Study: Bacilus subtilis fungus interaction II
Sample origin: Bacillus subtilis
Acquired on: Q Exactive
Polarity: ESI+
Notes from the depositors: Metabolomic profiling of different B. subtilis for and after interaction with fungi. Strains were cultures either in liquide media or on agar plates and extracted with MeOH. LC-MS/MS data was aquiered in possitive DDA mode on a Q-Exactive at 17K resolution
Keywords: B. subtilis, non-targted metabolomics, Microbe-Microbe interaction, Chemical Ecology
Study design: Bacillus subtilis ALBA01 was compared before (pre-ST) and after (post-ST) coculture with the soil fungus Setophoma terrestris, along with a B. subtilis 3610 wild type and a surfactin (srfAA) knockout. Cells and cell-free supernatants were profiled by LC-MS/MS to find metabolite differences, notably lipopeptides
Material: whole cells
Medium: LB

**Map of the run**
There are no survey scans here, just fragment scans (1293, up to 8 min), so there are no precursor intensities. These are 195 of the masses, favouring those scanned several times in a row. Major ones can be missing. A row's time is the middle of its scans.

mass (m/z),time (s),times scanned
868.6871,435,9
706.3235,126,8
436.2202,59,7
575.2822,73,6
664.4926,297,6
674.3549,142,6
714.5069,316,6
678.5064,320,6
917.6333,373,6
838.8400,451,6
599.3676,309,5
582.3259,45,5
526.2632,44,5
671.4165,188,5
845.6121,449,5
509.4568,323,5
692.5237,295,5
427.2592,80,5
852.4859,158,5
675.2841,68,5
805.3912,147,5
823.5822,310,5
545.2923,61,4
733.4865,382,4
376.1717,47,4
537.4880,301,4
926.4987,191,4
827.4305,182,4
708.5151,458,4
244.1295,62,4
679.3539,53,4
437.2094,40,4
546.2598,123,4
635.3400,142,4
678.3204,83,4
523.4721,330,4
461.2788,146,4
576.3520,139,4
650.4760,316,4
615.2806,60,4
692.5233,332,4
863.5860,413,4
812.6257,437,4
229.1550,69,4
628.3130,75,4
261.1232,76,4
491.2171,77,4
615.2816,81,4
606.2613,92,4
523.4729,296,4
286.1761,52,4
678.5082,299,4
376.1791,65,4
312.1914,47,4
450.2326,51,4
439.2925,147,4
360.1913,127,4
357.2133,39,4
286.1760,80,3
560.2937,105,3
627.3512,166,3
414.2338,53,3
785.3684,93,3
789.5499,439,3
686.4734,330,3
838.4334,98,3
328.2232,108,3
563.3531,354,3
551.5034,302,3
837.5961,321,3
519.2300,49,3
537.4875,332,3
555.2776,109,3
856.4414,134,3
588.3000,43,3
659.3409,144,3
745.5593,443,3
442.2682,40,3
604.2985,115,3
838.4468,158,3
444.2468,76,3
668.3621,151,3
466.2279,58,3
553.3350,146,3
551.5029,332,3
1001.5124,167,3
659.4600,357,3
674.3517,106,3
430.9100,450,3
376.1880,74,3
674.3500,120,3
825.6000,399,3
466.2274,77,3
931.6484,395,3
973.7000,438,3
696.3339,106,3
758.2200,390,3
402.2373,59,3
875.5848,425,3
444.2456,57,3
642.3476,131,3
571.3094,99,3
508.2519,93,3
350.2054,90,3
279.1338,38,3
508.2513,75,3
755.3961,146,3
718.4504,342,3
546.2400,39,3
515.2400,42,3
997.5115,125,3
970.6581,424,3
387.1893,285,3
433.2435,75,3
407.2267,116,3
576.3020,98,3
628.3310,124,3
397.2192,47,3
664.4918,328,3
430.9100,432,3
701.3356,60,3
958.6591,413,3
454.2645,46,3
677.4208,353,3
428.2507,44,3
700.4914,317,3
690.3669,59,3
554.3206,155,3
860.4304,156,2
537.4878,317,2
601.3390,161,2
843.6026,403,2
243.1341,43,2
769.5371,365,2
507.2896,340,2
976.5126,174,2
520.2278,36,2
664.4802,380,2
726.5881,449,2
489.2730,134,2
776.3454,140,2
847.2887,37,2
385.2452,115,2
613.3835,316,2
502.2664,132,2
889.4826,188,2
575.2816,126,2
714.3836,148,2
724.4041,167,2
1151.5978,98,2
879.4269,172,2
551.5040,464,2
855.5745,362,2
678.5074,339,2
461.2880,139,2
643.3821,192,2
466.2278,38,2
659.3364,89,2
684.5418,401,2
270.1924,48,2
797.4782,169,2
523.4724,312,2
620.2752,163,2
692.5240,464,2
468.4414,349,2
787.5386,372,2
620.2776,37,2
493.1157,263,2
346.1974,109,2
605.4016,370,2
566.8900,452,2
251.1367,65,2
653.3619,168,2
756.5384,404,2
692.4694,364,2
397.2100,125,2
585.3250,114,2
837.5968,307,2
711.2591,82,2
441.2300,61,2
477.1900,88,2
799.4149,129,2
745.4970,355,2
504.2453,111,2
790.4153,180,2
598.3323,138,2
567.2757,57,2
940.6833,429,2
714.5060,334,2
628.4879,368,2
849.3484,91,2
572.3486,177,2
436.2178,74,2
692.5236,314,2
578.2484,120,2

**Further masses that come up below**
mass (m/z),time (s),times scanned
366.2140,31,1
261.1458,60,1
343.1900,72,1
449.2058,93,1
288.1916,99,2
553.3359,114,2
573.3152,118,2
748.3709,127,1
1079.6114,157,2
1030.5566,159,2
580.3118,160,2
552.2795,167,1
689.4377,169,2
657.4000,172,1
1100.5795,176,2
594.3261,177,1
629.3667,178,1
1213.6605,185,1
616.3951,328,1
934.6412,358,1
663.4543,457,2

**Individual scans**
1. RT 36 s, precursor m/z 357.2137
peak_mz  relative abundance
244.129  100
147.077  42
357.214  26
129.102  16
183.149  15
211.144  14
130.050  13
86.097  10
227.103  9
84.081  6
Tentatively Ile-Pro-Gln, CCC(C)C(N)C(=O)N1CCCC1C(=O)NC(CCC(N)=O)C(=O)O or a related isomer (C16H28N4O5, [M+H]+). (p = 0.53).
Assigned peaks:
  84.081: C5H10N+
  86.097: C5H12N+
  129.102: C6H13N2O+
  130.050: C5H8NO3+
  147.077: C5H11N2O3+
  183.149: C10H19N2O+
  211.144: C11H19N2O2+
  227.103: C10H15N2O4+
  244.129: C10H18N3O4+
  357.214: C16H29N4O5+ precursor
Chance of each structure for C16H28N4O5 [M+H]+:
  0.38 Ile-Pro-Gln, CCC(C)C(N)C(=O)N1CCCC1C(=O)NC(CCC(N)=O)C(=O)O
  0.20 Leu-Pro-Gln, CC(C)CC(N)C(=O)N1CCCC1C(=O)NC(CCC(N)=O)C(=O)O
  0.42 not listed

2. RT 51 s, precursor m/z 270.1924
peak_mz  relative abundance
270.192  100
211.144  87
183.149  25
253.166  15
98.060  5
Tentatively cyclo(L-Leu-Arg), CC(C)CC1NC(=O)C(CCCNC(=N)N)NC1=O or a related isomer (C12H23N5O2, [M+H]+). (p = 0.51). Likely class: Carboxylic acids and derivatives.
Assigned peaks:
  98.060: C5H8NO+
  183.149: C10H19N2O+ loss of C2H5N3O
  211.144: C11H19N2O2+ loss of CH5N3
  253.166: C12H21N4O2+ loss of NH3
  270.192: C12H24N5O2+ precursor
Chance of each structure for C12H23N5O2 [M+H]+:
  0.36 cyclo(L-Leu-Arg), CC(C)CC1NC(=O)C(CCCNC(=N)N)NC1=O
  0.08 CCC(C)C1NC(=O)C(CCCNC(=N)N)NC1=O (in silico)
  0.56 not listed

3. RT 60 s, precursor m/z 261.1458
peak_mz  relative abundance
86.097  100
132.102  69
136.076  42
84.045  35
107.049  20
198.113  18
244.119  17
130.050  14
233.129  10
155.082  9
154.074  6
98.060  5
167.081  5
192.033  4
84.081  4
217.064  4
Tentatively gamma-Glutamylleucine, CC(C)CC(NC(=O)CCC(N)C(=O)O)C(=O)O or a related isomer (C11H20N2O5, [M+H]+). (p = 0.55). Likely class: Carboxylic acids and derivatives.
Assigned peaks:
  84.045: C4H6NO+
  84.081: C5H10N+
  86.097: C5H12N+
  98.060: C5H8NO+
  107.049: C7H7O+
  130.050: C5H8NO3+
  132.102: C6H14NO2+
  136.076: C8H10NO+
  155.082: C7H11N2O2+
  167.081: C8H11N2O2+
  198.113: C10H16NO3+ loss of CH5NO2
  244.119: C11H18NO5+ loss of NH3

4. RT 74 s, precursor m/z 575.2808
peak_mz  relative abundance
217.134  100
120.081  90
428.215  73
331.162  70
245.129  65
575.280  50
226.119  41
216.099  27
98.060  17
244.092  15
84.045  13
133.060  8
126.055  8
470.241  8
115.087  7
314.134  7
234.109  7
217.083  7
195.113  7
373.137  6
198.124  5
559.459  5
[M+H]+ of C27H38N6O8; probably NC(=O)CCC(NC(=O)C1CCCN1C(=O)C1CCCN1C(=O)C(N)Cc1ccccc1)C(=O)NC(CO)C(=O)O or a near isomer. (p = 0.79).
Assigned peaks:
  84.045: C4H6NO+
  98.060: C5H8NO+
  115.087: C5H11N2O+
  120.081: C8H10N+
  126.055: C6H8NO2+
  133.060: C4H9N2O3+
  195.113: C10H15N2O2+
  198.124: C9H16N3O2+
  216.099: C8H14N3O4+
  217.134: C13H17N2O+
  226.119: C10H16N3O3+
  234.109: C8H16N3O5+
  244.092: C9H14N3O5+
  245.129: C14H17N2O2+
  314.134: C13H20N3O6+
  331.162: C13H23N4O6+
  373.137: C14H21N4O8+
  428.215: C18H30N5O7+
  470.241: C24H32N5O5+
  575.280: C27H39N6O8+ precursor

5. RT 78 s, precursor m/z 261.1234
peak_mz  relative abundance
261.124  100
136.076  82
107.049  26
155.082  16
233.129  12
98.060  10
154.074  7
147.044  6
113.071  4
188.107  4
cyclo(tyrosyl-prolyl), C14H16N2O3, [M+H]+, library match (level 2). SMILES O=C1C(Cc2ccc(O)cc2)N=C(O)C2CCCN12.
Assigned peaks:
  98.060: C5H8NO+
  107.049: C7H7O+ hydroxybenzyl
  113.071: C5H9N2O+
  136.076: C8H10NO+ tyrosine immonium
  147.044: C9H7O2+
  155.082: C7H11N2O2+ (*C1N=C(O)C2CCCN2C1=O)
  188.107: C12H14NO+ loss of C2H3NO2
  233.129: C13H17N2O2+ loss of CO
  261.124: C14H17N2O3+ precursor

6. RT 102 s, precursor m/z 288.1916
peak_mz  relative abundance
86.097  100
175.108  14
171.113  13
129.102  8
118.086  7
Tentatively Ile-Gly-Val, CCC(C)C(N)C(=O)NCC(=O)NC(C(=O)O)C(C)C or a related isomer (C13H25N3O4, [M+H]+). (p = 0.57). Likely class: Polypeptides.
Assigned peaks:
  86.097: C5H12N+
  118.086: C5H12NO2+
  129.102: C6H13N2O+
  171.113: C8H15N2O2+
  175.108: C7H15N2O3+

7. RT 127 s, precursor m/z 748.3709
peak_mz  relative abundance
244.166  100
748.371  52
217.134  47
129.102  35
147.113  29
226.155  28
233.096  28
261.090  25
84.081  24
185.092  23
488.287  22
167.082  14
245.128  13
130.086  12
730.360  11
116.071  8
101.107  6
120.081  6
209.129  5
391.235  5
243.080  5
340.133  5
[M+H]+ of C35H53N7O9S; probably CSCCC(NC(=O)C(N)CCC(=O)O)C(=O)N1CCCC1C(=O)NC(Cc1ccccc1)C(=O)N1CCCC1C(=O)NC(CCCCN)C(=O)O or a near isomer. (p = 0.78). Likely class: Polypeptides.
Assigned peaks:
  84.081: C5H10N+
  101.107: C5H13N2+
  116.071: C5H10NO2+
  120.081: C8H10N+
  129.102: C6H13N2O+
  130.086: C6H12NO2+
  147.113: C6H15N2O2+
  167.082: C8H11N2O2+
  185.092: C8H13N2O3+
  209.129: C11H17N2O2+
  217.134: C13H17N2O+
  226.155: C11H20N3O2+
  244.166: C11H22N3O3+
  245.128: C14H17N2O2+
  730.360: C35H52N7O8S+ loss of H2O
  748.371: C35H54N7O9S+ precursor

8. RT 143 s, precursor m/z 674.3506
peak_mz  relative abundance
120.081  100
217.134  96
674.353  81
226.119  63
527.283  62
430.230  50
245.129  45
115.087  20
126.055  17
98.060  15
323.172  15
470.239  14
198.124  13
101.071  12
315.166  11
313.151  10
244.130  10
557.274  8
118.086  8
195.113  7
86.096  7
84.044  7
[M+H]+ of C32H47N7O9; probably CC(C)C(NC(=O)C(CO)NC(=O)C(CCC(N)=O)NC(=O)C1CCCN1C(=O)C1CCCN1C(=O)C(N)Cc1ccccc1)C(=O)O or a near isomer. (p = 0.75). Likely class: Polypeptides.
Assigned peaks:
  84.044: C4H6NO+
  86.096: C5H12N+
  98.060: C5H8NO+
  101.071: C4H9N2O+
  115.087: C5H11N2O+
  118.086: C5H12NO2+
  120.081: C8H10N+
  126.055: C6H8NO2+
  195.113: C10H15N2O2+
  198.124: C9H16N3O2+
  217.134: C13H17N2O+
  226.119: C10H16N3O3+
  245.129: C14H17N2O2+
  430.230: C18H32N5O7+
  527.283: C23H39N6O8+
  674.353: C32H48N7O9+ precursor

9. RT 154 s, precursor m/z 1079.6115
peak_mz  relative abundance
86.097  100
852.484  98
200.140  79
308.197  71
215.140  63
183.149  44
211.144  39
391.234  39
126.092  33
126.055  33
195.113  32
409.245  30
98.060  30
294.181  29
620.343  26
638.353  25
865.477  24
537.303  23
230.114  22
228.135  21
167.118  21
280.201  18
Tentatively CCC(C)C(NC(=O)C(N)CC(N)=O)C(=O)N1CCCC1C(=O)N1CCCC1C(=O)NC(CC(C)C)C(=O)NC(C(=O)NC(CCC(N)=O)C(=O)NC(C(=O)N1CCCC1C(=O)NC(C(=O)O)C(C)C)C(C)O)C(C)O or a related isomer (C49H82N12O15, [M+H]+). (p = 0.51).
Assigned peaks:
  86.097: C5H12N+
  98.060: C5H8NO+
  126.055: C6H8NO2+
  126.092: C7H12NO+
  167.118: C9H15N2O+
  183.149: C10H19N2O+
  195.113: C10H15N2O2+
  200.140: C9H18N3O2+
  211.144: C11H19N2O2+
  215.140: C10H19N2O3+
  228.135: C10H18N3O3+
  294.181: C15H24N3O3+
Chance of each structure for C49H82N12O15 [M+H]+:
  0.29 CCC(C)C(NC(=O)C(N)CC(N)=O)C(=O)N1CCCC1C(=O)N1CCCC1C(=O)NC(CC(C)C)C(=O)NC(C(=O)NC(CCC(N)=O)C(=O)NC(C(=O)N1CCCC1C(=O)NC(C(=O)O)C(C)C)C(C)O)C(C)O
  0.71 not listed

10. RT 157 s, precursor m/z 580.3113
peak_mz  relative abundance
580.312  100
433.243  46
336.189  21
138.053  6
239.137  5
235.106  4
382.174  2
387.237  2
[M+Na]+ of C29H43N5O6; probably CC(C)C(N)C(=O)NC(C(=O)N1CCCC1C(=O)N1CCCC1C(=O)NC(Cc1ccccc1)C(=O)O)C(C)C or a near isomer. (p = 0.78).
Assigned peaks:
  138.053: C5H9NNaO2+
  235.106: C10H16N2NaO3+
  580.312: C29H43N5NaO6+ precursor

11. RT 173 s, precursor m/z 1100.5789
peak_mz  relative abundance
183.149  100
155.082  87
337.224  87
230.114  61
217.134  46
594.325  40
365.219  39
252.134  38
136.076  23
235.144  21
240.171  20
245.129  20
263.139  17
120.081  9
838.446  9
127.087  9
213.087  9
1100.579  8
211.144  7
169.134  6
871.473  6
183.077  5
Tentatively CCC(C)C(NC(=O)C1CCCN1C(=O)CNC(=O)C1CCCN1C(=O)C(Cc1ccccc1)NC(=O)C1CCCN1C(=O)C(Cc1ccc(O)cc1)NC(=O)C(N)C(C)C)C(=O)N1CCCC1C(=O)NC(CC(N)=O)C(=O)O or a related isomer (C55H77N11O13, [M+H]+). (p = 0.51). Likely class: Carboxylic acids and derivatives.
Assigned peaks:
  120.081: C8H10N+
  127.087: C6H11N2O+
  136.076: C8H10NO+
  155.082: C7H11N2O2+
  169.134: C9H17N2O+
  183.077: C8H11N2O3+
  183.149: C10H19N2O+
  211.144: C11H19N2O2+
  217.134: C13H17N2O+
  235.144: C13H19N2O2+
  240.171: C12H22N3O2+
  245.129: C14H17N2O2+
  252.134: C12H18N3O3+
  263.139: C14H19N2O3+
  1100.579: C55H78N11O13+ precursor
Chance of each structure for C55H77N11O13 [M+H]+:
  0.20 CCC(C)C(NC(=O)C1CCCN1C(=O)CNC(=O)C1CCCN1C(=O)C(Cc1ccccc1)NC(=O)C1CCCN1C(=O)C(Cc1ccc(O)cc1)NC(=O)C(N)C(C)C)C(=O)N1CCCC1C(=O)NC(CC(N)=O)C(=O)O
  0.80 not listed

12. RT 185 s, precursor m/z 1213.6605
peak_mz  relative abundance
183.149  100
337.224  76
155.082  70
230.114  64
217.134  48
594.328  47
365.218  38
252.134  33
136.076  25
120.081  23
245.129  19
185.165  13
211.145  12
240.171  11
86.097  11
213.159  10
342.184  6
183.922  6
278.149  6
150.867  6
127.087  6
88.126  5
Tentatively CCC(C)C(NC(=O)C1CCCN1C(=O)CNC(=O)C1CCCN1C(=O)C(Cc1ccccc1)NC(=O)C1CCCN1C(=O)C(Cc1ccc(O)cc1)NC(=O)C(NC(=O)C(N)CC(C)C)C(C)C)C(=O)N1CCCC1C(=O)NC(CC(N)=O)C(=O)O or a related isomer (C61H88N12O14, [M+H]+). (p = 0.51).
Assigned peaks:
  86.097: C5H12N+
  120.081: C8H10N+
  127.087: C6H11N2O+
  136.076: C8H10NO+
  155.082: C7H11N2O2+
  183.149: C10H19N2O+
  185.165: C10H21N2O+
  211.145: C11H19N2O2+
  213.159: C11H21N2O2+
  217.134: C13H17N2O+
  240.171: C12H22N3O2+
  245.129: C14H17N2O2+
  252.134: C12H18N3O3+
  278.149: C14H20N3O3+
Chance of each structure for C61H88N12O14 [M+H]+:
  0.29 CCC(C)C(NC(=O)C1CCCN1C(=O)CNC(=O)C1CCCN1C(=O)C(Cc1ccccc1)NC(=O)C1CCCN1C(=O)C(Cc1ccc(O)cc1)NC(=O)C(NC(=O)C(N)CC(C)C)C(C)C)C(=O)N1CCCC1C(=O)NC(CC(N)=O)C(=O)O
  0.71 not listed

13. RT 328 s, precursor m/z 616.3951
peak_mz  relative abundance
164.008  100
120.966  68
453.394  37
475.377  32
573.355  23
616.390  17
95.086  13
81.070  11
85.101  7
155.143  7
[M+Na]+ of PE 25:0, C30H60NO8P. (p = 0.97).
Assigned peaks:
  81.070: C6H9+
  85.101: C6H13+
  95.086: C7H11+
  155.143: C10H19O+
  164.008: C2H8NNaO4P+
  475.377: C28H52NaO4+
  573.355: C28H55NaO8P+ loss of C2H5N
  616.390: C30H60NNaO8P+ precursor

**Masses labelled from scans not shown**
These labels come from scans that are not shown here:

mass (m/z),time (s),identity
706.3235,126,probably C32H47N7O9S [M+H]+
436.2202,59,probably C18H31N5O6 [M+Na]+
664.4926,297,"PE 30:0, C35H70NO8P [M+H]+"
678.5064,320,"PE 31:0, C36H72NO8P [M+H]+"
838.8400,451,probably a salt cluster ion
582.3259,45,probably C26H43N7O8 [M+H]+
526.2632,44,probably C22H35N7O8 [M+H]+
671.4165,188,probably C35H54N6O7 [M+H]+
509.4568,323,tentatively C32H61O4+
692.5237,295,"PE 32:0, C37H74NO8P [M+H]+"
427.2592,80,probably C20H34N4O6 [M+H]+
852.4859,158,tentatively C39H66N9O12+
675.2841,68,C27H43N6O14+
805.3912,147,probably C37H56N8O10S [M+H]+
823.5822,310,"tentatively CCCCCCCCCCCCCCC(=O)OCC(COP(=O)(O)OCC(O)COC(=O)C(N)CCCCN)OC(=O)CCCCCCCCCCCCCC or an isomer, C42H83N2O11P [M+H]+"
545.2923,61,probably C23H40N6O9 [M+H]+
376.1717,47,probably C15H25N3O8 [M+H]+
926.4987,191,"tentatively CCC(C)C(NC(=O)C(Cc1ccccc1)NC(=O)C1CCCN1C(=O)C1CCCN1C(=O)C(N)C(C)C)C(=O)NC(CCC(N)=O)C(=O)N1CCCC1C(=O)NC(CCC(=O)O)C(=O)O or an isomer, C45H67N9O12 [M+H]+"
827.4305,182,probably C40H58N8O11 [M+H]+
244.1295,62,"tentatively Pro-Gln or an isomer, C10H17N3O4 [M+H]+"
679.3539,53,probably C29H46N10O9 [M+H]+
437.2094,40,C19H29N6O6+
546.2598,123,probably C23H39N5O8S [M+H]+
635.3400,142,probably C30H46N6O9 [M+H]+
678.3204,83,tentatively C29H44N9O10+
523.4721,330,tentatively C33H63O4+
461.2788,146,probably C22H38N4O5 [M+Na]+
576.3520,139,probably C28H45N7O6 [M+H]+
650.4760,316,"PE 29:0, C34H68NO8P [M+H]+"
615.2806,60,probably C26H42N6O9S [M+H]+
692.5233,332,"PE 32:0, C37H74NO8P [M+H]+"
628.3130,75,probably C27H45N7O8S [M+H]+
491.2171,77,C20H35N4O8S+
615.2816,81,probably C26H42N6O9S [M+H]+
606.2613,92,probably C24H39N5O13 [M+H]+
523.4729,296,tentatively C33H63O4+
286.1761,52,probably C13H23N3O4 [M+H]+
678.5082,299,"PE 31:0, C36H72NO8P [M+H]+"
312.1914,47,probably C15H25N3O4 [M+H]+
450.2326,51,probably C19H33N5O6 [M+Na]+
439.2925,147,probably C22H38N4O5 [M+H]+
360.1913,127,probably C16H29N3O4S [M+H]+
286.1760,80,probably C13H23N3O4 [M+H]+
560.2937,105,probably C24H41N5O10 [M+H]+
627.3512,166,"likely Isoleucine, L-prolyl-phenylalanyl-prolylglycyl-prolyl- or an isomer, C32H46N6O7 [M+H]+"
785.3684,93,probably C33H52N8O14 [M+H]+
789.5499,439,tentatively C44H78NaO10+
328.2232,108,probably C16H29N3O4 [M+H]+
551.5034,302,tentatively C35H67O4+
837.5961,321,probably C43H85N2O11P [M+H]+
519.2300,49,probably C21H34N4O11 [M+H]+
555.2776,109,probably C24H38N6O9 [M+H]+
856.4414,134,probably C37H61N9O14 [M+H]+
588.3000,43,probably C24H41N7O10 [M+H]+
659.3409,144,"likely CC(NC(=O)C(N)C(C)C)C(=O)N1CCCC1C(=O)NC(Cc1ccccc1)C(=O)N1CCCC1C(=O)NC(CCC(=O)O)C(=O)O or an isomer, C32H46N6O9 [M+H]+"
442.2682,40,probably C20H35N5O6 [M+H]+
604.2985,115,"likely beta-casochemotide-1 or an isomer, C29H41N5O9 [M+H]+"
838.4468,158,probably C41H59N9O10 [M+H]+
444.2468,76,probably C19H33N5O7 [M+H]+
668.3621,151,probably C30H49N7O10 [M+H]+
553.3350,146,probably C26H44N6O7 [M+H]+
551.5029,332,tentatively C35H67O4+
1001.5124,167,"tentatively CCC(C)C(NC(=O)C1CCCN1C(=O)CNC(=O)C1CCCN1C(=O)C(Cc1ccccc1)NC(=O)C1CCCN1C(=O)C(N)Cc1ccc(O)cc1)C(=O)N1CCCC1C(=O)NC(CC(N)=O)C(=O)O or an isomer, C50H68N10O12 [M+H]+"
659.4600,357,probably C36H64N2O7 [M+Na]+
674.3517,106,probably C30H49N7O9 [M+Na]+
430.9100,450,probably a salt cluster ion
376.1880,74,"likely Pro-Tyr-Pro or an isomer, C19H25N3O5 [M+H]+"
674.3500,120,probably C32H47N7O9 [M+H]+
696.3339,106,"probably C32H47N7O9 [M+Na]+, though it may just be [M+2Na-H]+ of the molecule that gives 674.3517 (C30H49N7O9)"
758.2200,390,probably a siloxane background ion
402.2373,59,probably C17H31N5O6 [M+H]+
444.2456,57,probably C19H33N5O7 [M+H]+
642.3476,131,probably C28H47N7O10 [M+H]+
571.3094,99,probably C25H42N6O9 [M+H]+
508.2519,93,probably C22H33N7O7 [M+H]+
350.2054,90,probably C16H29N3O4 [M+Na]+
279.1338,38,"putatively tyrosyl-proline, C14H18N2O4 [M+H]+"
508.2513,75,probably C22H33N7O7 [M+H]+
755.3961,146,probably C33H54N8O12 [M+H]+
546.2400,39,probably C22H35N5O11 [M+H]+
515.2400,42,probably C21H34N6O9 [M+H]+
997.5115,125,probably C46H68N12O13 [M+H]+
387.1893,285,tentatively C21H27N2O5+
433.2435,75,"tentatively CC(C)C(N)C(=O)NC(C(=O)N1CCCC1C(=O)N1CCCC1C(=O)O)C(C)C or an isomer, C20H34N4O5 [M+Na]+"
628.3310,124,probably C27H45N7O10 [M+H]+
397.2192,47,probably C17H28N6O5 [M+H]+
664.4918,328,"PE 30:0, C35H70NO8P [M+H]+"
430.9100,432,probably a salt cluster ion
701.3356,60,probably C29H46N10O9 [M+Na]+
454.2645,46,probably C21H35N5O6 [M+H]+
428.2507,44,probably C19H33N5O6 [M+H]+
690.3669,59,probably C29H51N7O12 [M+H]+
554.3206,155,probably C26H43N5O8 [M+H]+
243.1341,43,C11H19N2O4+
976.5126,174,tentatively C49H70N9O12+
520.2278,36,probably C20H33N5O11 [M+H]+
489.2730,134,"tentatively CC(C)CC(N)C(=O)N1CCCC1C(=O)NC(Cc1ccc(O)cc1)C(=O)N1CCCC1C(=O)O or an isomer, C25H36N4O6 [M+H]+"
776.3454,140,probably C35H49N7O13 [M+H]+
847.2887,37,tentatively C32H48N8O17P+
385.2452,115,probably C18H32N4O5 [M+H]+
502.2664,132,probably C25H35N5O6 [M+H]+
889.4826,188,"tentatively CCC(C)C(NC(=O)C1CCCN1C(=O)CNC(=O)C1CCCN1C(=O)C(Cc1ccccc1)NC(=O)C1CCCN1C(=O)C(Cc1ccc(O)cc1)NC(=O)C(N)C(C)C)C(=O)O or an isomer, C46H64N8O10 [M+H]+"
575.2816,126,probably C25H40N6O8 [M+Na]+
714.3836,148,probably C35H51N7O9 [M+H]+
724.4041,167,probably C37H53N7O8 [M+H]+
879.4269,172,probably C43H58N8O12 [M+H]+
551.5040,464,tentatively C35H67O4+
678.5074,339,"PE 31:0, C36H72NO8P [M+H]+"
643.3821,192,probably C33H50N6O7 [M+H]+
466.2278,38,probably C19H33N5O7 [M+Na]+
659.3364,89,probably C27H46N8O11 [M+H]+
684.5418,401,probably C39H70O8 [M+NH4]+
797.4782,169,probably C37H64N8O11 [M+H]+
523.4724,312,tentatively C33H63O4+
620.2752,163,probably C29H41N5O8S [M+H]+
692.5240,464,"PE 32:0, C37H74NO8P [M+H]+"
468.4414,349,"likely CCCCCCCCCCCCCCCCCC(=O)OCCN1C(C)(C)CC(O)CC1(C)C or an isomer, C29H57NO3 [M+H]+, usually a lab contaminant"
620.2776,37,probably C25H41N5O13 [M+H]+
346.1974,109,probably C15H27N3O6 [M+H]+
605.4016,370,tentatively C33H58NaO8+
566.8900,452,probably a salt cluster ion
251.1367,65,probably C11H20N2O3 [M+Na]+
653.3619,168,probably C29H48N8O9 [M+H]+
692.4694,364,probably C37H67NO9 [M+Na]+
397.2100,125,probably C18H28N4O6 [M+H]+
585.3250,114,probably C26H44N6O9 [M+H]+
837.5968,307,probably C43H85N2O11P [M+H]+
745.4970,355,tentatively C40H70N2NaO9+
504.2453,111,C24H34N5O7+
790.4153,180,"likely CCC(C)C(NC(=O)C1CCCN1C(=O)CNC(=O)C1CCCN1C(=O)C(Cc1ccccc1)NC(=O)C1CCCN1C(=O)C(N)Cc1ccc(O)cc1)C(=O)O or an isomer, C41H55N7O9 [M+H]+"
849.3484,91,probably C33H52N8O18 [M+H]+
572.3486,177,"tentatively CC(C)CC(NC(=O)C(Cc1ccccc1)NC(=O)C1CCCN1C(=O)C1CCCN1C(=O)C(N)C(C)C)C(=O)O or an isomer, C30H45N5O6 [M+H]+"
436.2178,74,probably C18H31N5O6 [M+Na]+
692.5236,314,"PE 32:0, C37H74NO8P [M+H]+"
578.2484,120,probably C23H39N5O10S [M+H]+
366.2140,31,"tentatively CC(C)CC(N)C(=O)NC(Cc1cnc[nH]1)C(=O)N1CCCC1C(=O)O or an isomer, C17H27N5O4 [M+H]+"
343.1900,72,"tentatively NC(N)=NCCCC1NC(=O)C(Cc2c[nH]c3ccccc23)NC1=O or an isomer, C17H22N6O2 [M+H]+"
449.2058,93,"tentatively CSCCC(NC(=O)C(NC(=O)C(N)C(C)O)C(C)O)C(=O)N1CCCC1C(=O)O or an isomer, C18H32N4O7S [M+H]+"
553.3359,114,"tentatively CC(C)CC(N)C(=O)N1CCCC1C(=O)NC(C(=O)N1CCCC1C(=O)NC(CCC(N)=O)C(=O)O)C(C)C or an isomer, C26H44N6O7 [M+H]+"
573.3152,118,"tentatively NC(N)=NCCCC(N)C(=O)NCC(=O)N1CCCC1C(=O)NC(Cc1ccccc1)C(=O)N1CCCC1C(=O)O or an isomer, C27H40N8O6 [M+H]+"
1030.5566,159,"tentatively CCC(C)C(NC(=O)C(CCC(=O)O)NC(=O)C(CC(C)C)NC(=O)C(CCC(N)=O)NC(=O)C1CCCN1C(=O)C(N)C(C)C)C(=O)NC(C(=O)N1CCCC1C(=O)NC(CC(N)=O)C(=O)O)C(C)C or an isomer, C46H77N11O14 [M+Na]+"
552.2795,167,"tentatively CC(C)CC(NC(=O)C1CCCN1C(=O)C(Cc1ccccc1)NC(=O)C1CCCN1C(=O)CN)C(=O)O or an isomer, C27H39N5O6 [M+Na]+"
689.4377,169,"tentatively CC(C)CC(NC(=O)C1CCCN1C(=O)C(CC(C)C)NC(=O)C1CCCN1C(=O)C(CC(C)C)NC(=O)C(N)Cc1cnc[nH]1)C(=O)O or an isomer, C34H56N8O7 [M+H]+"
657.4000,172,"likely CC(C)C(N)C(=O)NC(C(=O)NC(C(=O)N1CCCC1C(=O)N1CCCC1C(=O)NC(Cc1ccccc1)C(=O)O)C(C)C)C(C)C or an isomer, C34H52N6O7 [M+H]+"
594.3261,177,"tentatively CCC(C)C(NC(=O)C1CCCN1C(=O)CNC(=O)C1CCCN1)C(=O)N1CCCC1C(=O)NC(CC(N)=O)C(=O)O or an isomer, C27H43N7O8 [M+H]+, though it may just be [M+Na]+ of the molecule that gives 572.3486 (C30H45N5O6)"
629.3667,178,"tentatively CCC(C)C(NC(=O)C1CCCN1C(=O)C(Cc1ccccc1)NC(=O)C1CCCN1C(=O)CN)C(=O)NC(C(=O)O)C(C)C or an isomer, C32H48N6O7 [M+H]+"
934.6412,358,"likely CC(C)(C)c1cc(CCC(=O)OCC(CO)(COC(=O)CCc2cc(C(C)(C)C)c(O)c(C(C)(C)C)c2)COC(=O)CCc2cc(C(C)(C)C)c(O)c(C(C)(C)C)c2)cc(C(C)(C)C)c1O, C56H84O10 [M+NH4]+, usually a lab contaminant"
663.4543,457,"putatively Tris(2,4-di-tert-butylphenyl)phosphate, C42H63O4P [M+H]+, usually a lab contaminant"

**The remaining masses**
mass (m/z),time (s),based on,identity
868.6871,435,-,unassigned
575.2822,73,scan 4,"likely NC(=O)CCC(NC(=O)C1CCCN1C(=O)C1CCCN1C(=O)C(N)Cc1ccccc1)C(=O)NC(CO)C(=O)O or an isomer, C27H38N6O8 [M+H]+"
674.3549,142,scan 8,"likely CC(C)C(NC(=O)C(CO)NC(=O)C(CCC(N)=O)NC(=O)C1CCCN1C(=O)C1CCCN1C(=O)C(N)Cc1ccccc1)C(=O)O or an isomer, C32H47N7O9 [M+H]+"
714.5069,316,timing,probably [M+Na]+ of the molecule that gives 692.5236 (PE 32:0)
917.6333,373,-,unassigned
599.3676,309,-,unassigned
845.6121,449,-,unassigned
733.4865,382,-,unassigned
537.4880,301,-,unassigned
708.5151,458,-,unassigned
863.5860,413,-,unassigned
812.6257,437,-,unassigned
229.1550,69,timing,probably [M+H]+ of the molecule that gives 251.1367 (C11H20N2O3)
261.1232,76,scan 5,"putatively cyclo(tyrosyl-prolyl), C14H16N2O3 [M+H]+"
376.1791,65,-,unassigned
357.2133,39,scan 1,"tentatively Ile-Pro-Gln or an isomer, C16H28N4O5 [M+H]+"
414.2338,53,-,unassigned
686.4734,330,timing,probably [M+Na]+ of the molecule that gives 664.4918 (PE 30:0)
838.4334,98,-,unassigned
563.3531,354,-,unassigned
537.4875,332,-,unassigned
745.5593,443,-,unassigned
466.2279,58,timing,probably [M+Na]+ of the molecule that gives 444.2456 (C19H33N5O7)
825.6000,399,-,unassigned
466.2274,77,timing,probably [M+Na]+ of the molecule that gives 444.2468 (C19H33N5O7)
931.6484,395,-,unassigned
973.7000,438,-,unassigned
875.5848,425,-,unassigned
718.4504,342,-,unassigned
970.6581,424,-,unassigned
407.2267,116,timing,probably [M+Na]+ of the molecule that gives 385.2452 (C18H32N4O5)
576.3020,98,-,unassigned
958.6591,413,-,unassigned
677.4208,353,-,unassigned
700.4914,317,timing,probably [M+Na]+ of the molecule that gives 678.5064 (PE 31:0)
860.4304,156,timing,probably [M+Na]+ of the molecule that gives 838.4468 (C41H59N9O10)
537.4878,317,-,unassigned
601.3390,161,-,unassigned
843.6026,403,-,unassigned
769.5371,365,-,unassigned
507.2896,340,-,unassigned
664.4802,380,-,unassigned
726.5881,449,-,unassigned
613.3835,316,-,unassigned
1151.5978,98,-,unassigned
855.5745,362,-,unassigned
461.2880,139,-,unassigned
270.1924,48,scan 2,"tentatively cyclo(L-Leu-Arg) or an isomer, C12H23N5O2 [M+H]+"
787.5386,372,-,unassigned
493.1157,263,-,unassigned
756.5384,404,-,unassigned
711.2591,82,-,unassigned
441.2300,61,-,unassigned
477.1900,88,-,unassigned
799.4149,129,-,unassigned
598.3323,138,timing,probably [M+Na]+ of the molecule that gives 576.3520 (C28H45N7O6)
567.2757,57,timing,probably [M+Na]+ of the molecule that gives 545.2923 (C23H40N6O9)
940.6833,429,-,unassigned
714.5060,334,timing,probably [M+Na]+ of the molecule that gives 692.5233 (PE 32:0)
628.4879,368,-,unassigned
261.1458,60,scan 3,"tentatively gamma-Glutamylleucine or an isomer, C11H20N2O5 [M+H]+"
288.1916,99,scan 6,"tentatively Ile-Gly-Val or an isomer, C13H25N3O4 [M+H]+"
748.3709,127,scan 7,"likely CSCCC(NC(=O)C(N)CCC(=O)O)C(=O)N1CCCC1C(=O)NC(Cc1ccccc1)C(=O)N1CCCC1C(=O)NC(CCCCN)C(=O)O or an isomer, C35H53N7O9S [M+H]+"
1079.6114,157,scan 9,"tentatively CCC(C)C(NC(=O)C(N)CC(N)=O)C(=O)N1CCCC1C(=O)N1CCCC1C(=O)NC(CC(C)C)C(=O)NC(C(=O)NC(CCC(N)=O)C(=O)NC(C(=O)N1CCCC1C(=O)NC(C(=O)O)C(C)C)C(C)O)C(C)O or an isomer, C49H82N12O15 [M+H]+"
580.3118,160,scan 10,"likely CC(C)C(N)C(=O)NC(C(=O)N1CCCC1C(=O)N1CCCC1C(=O)NC(Cc1ccccc1)C(=O)O)C(C)C or an isomer, C29H43N5O6 [M+Na]+"
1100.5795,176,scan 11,"tentatively CCC(C)C(NC(=O)C1CCCN1C(=O)CNC(=O)C1CCCN1C(=O)C(Cc1ccccc1)NC(=O)C1CCCN1C(=O)C(Cc1ccc(O)cc1)NC(=O)C(N)C(C)C)C(=O)N1CCCC1C(=O)NC(CC(N)=O)C(=O)O or an isomer, C55H77N11O13 [M+H]+"
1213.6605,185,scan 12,"tentatively CCC(C)C(NC(=O)C1CCCN1C(=O)CNC(=O)C1CCCN1C(=O)C(Cc1ccccc1)NC(=O)C1CCCN1C(=O)C(Cc1ccc(O)cc1)NC(=O)C(NC(=O)C(N)CC(C)C)C(C)C)C(=O)N1CCCC1C(=O)NC(CC(N)=O)C(=O)O or an isomer, C61H88N12O14 [M+H]+"
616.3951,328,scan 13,"PE 25:0, C30H60NO8P [M+Na]+"

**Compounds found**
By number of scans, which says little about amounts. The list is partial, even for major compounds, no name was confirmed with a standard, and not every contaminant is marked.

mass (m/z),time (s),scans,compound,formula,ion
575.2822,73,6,likely NC(=O)CCC(NC(=O)C1CCCN1C(=O)C1CCCN1C(=O)C(N)Cc1ccccc1)C(=O)NC(CO)C(=O)O or an isomer,C27H38N6O8,[M+H]+
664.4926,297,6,PE 30:0,C35H70NO8P,[M+H]+
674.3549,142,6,likely CC(C)C(NC(=O)C(CO)NC(=O)C(CCC(N)=O)NC(=O)C1CCCN1C(=O)C1CCCN1C(=O)C(N)Cc1ccccc1)C(=O)O or an isomer,C32H47N7O9,[M+H]+
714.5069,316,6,PE 32:0,C37H74NO8P,probably [M+Na]+
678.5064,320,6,PE 31:0,C36H72NO8P,[M+H]+
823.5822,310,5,tentatively CCCCCCCCCCCCCCC(=O)OCC(COP(=O)(O)OCC(O)COC(=O)C(N)CCCCN)OC(=O)CCCCCCCCCCCCCC or an isomer,C42H83N2O11P,[M+H]+
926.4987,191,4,tentatively CCC(C)C(NC(=O)C(Cc1ccccc1)NC(=O)C1CCCN1C(=O)C1CCCN1C(=O)C(N)C(C)C)C(=O)NC(CCC(N)=O)C(=O)N1CCCC1C(=O)NC(CCC(=O)O)C(=O)O or an isomer,C45H67N9O12,[M+H]+
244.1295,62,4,tentatively Pro-Gln or an isomer,C10H17N3O4,[M+H]+
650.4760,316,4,PE 29:0,C34H68NO8P,[M+H]+
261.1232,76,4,putatively cyclo(tyrosyl-prolyl),C14H16N2O3,[M+H]+
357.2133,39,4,tentatively Ile-Pro-Gln or an isomer,C16H28N4O5,[M+H]+
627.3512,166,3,"likely Isoleucine, L-prolyl-phenylalanyl-prolylglycyl-prolyl- or an isomer",C32H46N6O7,[M+H]+
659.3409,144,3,likely CC(NC(=O)C(N)C(C)C)C(=O)N1CCCC1C(=O)NC(Cc1ccccc1)C(=O)N1CCCC1C(=O)NC(CCC(=O)O)C(=O)O or an isomer,C32H46N6O9,[M+H]+
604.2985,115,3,likely beta-casochemotide-1 or an isomer,C29H41N5O9,[M+H]+
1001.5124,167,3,tentatively CCC(C)C(NC(=O)C1CCCN1C(=O)CNC(=O)C1CCCN1C(=O)C(Cc1ccccc1)NC(=O)C1CCCN1C(=O)C(N)Cc1ccc(O)cc1)C(=O)N1CCCC1C(=O)NC(CC(N)=O)C(=O)O or an isomer,C50H68N10O12,[M+H]+
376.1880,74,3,likely Pro-Tyr-Pro or an isomer,C19H25N3O5,[M+H]+
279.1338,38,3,putatively tyrosyl-proline,C14H18N2O4,[M+H]+
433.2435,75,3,tentatively CC(C)C(N)C(=O)NC(C(=O)N1CCCC1C(=O)N1CCCC1C(=O)O)C(C)C or an isomer,C20H34N4O5,[M+Na]+
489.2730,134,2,tentatively CC(C)CC(N)C(=O)N1CCCC1C(=O)NC(Cc1ccc(O)cc1)C(=O)N1CCCC1C(=O)O or an isomer,C25H36N4O6,[M+H]+
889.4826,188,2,tentatively CCC(C)C(NC(=O)C1CCCN1C(=O)CNC(=O)C1CCCN1C(=O)C(Cc1ccccc1)NC(=O)C1CCCN1C(=O)C(Cc1ccc(O)cc1)NC(=O)C(N)C(C)C)C(=O)O or an isomer,C46H64N8O10,[M+H]+
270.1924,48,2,tentatively cyclo(L-Leu-Arg) or an isomer,C12H23N5O2,[M+H]+
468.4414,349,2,"likely CCCCCCCCCCCCCCCCCC(=O)OCCN1C(C)(C)CC(O)CC1(C)C or an isomer, usually a lab contaminant",C29H57NO3,[M+H]+
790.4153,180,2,likely CCC(C)C(NC(=O)C1CCCN1C(=O)CNC(=O)C1CCCN1C(=O)C(Cc1ccccc1)NC(=O)C1CCCN1C(=O)C(N)Cc1ccc(O)cc1)C(=O)O or an isomer,C41H55N7O9,[M+H]+
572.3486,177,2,tentatively CC(C)CC(NC(=O)C(Cc1ccccc1)NC(=O)C1CCCN1C(=O)C1CCCN1C(=O)C(N)C(C)C)C(=O)O or an isomer,C30H45N5O6,[M+H]+
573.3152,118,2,tentatively NC(N)=NCCCC(N)C(=O)NCC(=O)N1CCCC1C(=O)NC(Cc1ccccc1)C(=O)N1CCCC1C(=O)O or an isomer,C27H40N8O6,[M+H]+
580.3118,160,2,likely CC(C)C(N)C(=O)NC(C(=O)N1CCCC1C(=O)N1CCCC1C(=O)NC(Cc1ccccc1)C(=O)O)C(C)C or an isomer,C29H43N5O6,[M+Na]+
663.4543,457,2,"putatively Tris(2,4-di-tert-butylphenyl)phosphate, usually a lab contaminant",C42H63O4P,[M+H]+
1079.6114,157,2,tentatively CCC(C)C(NC(=O)C(N)CC(N)=O)C(=O)N1CCCC1C(=O)N1CCCC1C(=O)NC(CC(C)C)C(=O)NC(C(=O)NC(CCC(N)=O)C(=O)NC(C(=O)N1CCCC1C(=O)NC(C(=O)O)C(C)C)C(C)O)C(C)O or an isomer,C49H82N12O15,[M+H]+
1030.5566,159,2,tentatively CCC(C)C(NC(=O)C(CCC(=O)O)NC(=O)C(CC(C)C)NC(=O)C(CCC(N)=O)NC(=O)C1CCCN1C(=O)C(N)C(C)C)C(=O)NC(C(=O)N1CCCC1C(=O)NC(CC(N)=O)C(=O)O)C(C)C or an isomer,C46H77N11O14,[M+Na]+
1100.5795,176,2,tentatively CCC(C)C(NC(=O)C1CCCN1C(=O)CNC(=O)C1CCCN1C(=O)C(Cc1ccccc1)NC(=O)C1CCCN1C(=O)C(Cc1ccc(O)cc1)NC(=O)C(N)C(C)C)C(=O)N1CCCC1C(=O)NC(CC(N)=O)C(=O)O or an isomer,C55H77N11O13,[M+H]+
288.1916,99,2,tentatively Ile-Gly-Val or an isomer,C13H25N3O4,[M+H]+
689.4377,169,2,tentatively CC(C)CC(NC(=O)C1CCCN1C(=O)C(CC(C)C)NC(=O)C1CCCN1C(=O)C(CC(C)C)NC(=O)C(N)Cc1cnc[nH]1)C(=O)O or an isomer,C34H56N8O7,[M+H]+
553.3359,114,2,tentatively CC(C)CC(N)C(=O)N1CCCC1C(=O)NC(C(=O)N1CCCC1C(=O)NC(CCC(N)=O)C(=O)O)C(C)C or an isomer,C26H44N6O7,[M+H]+
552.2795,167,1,tentatively CC(C)CC(NC(=O)C1CCCN1C(=O)C(Cc1ccccc1)NC(=O)C1CCCN1C(=O)CN)C(=O)O or an isomer,C27H39N5O6,[M+Na]+
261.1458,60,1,tentatively gamma-Glutamylleucine or an isomer,C11H20N2O5,[M+H]+
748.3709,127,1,likely CSCCC(NC(=O)C(N)CCC(=O)O)C(=O)N1CCCC1C(=O)NC(Cc1ccccc1)C(=O)N1CCCC1C(=O)NC(CCCCN)C(=O)O or an isomer,C35H53N7O9S,[M+H]+
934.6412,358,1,"likely CC(C)(C)c1cc(CCC(=O)OCC(CO)(COC(=O)CCc2cc(C(C)(C)C)c(O)c(C(C)(C)C)c2)COC(=O)CCc2cc(C(C)(C)C)c(O)c(C(C)(C)C)c2)cc(C(C)(C)C)c1O, usually a lab contaminant",C56H84O10,[M+NH4]+
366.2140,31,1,tentatively CC(C)CC(N)C(=O)NC(Cc1cnc[nH]1)C(=O)N1CCCC1C(=O)O or an isomer,C17H27N5O4,[M+H]+
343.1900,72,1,tentatively NC(N)=NCCCC1NC(=O)C(Cc2c[nH]c3ccccc23)NC1=O or an isomer,C17H22N6O2,[M+H]+
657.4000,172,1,likely CC(C)C(N)C(=O)NC(C(=O)NC(C(=O)N1CCCC1C(=O)N1CCCC1C(=O)NC(Cc1ccccc1)C(=O)O)C(C)C)C(C)C or an isomer,C34H52N6O7,[M+H]+
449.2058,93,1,tentatively CSCCC(NC(=O)C(NC(=O)C(N)C(C)O)C(C)O)C(=O)N1CCCC1C(=O)O or an isomer,C18H32N4O7S,[M+H]+
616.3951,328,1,PE 25:0,C30H60NO8P,[M+Na]+
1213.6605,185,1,tentatively CCC(C)C(NC(=O)C1CCCN1C(=O)CNC(=O)C1CCCN1C(=O)C(Cc1ccccc1)NC(=O)C1CCCN1C(=O)C(Cc1ccc(O)cc1)NC(=O)C(NC(=O)C(N)CC(C)C)C(C)C)C(=O)N1CCCC1C(=O)NC(CC(N)=O)C(=O)O or an isomer,C61H88N12O14,[M+H]+
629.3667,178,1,tentatively CCC(C)C(NC(=O)C1CCCN1C(=O)C(Cc1ccccc1)NC(=O)C1CCCN1C(=O)CN)C(=O)NC(C(=O)O)C(C)C or an isomer,C32H48N6O7,[M+H]+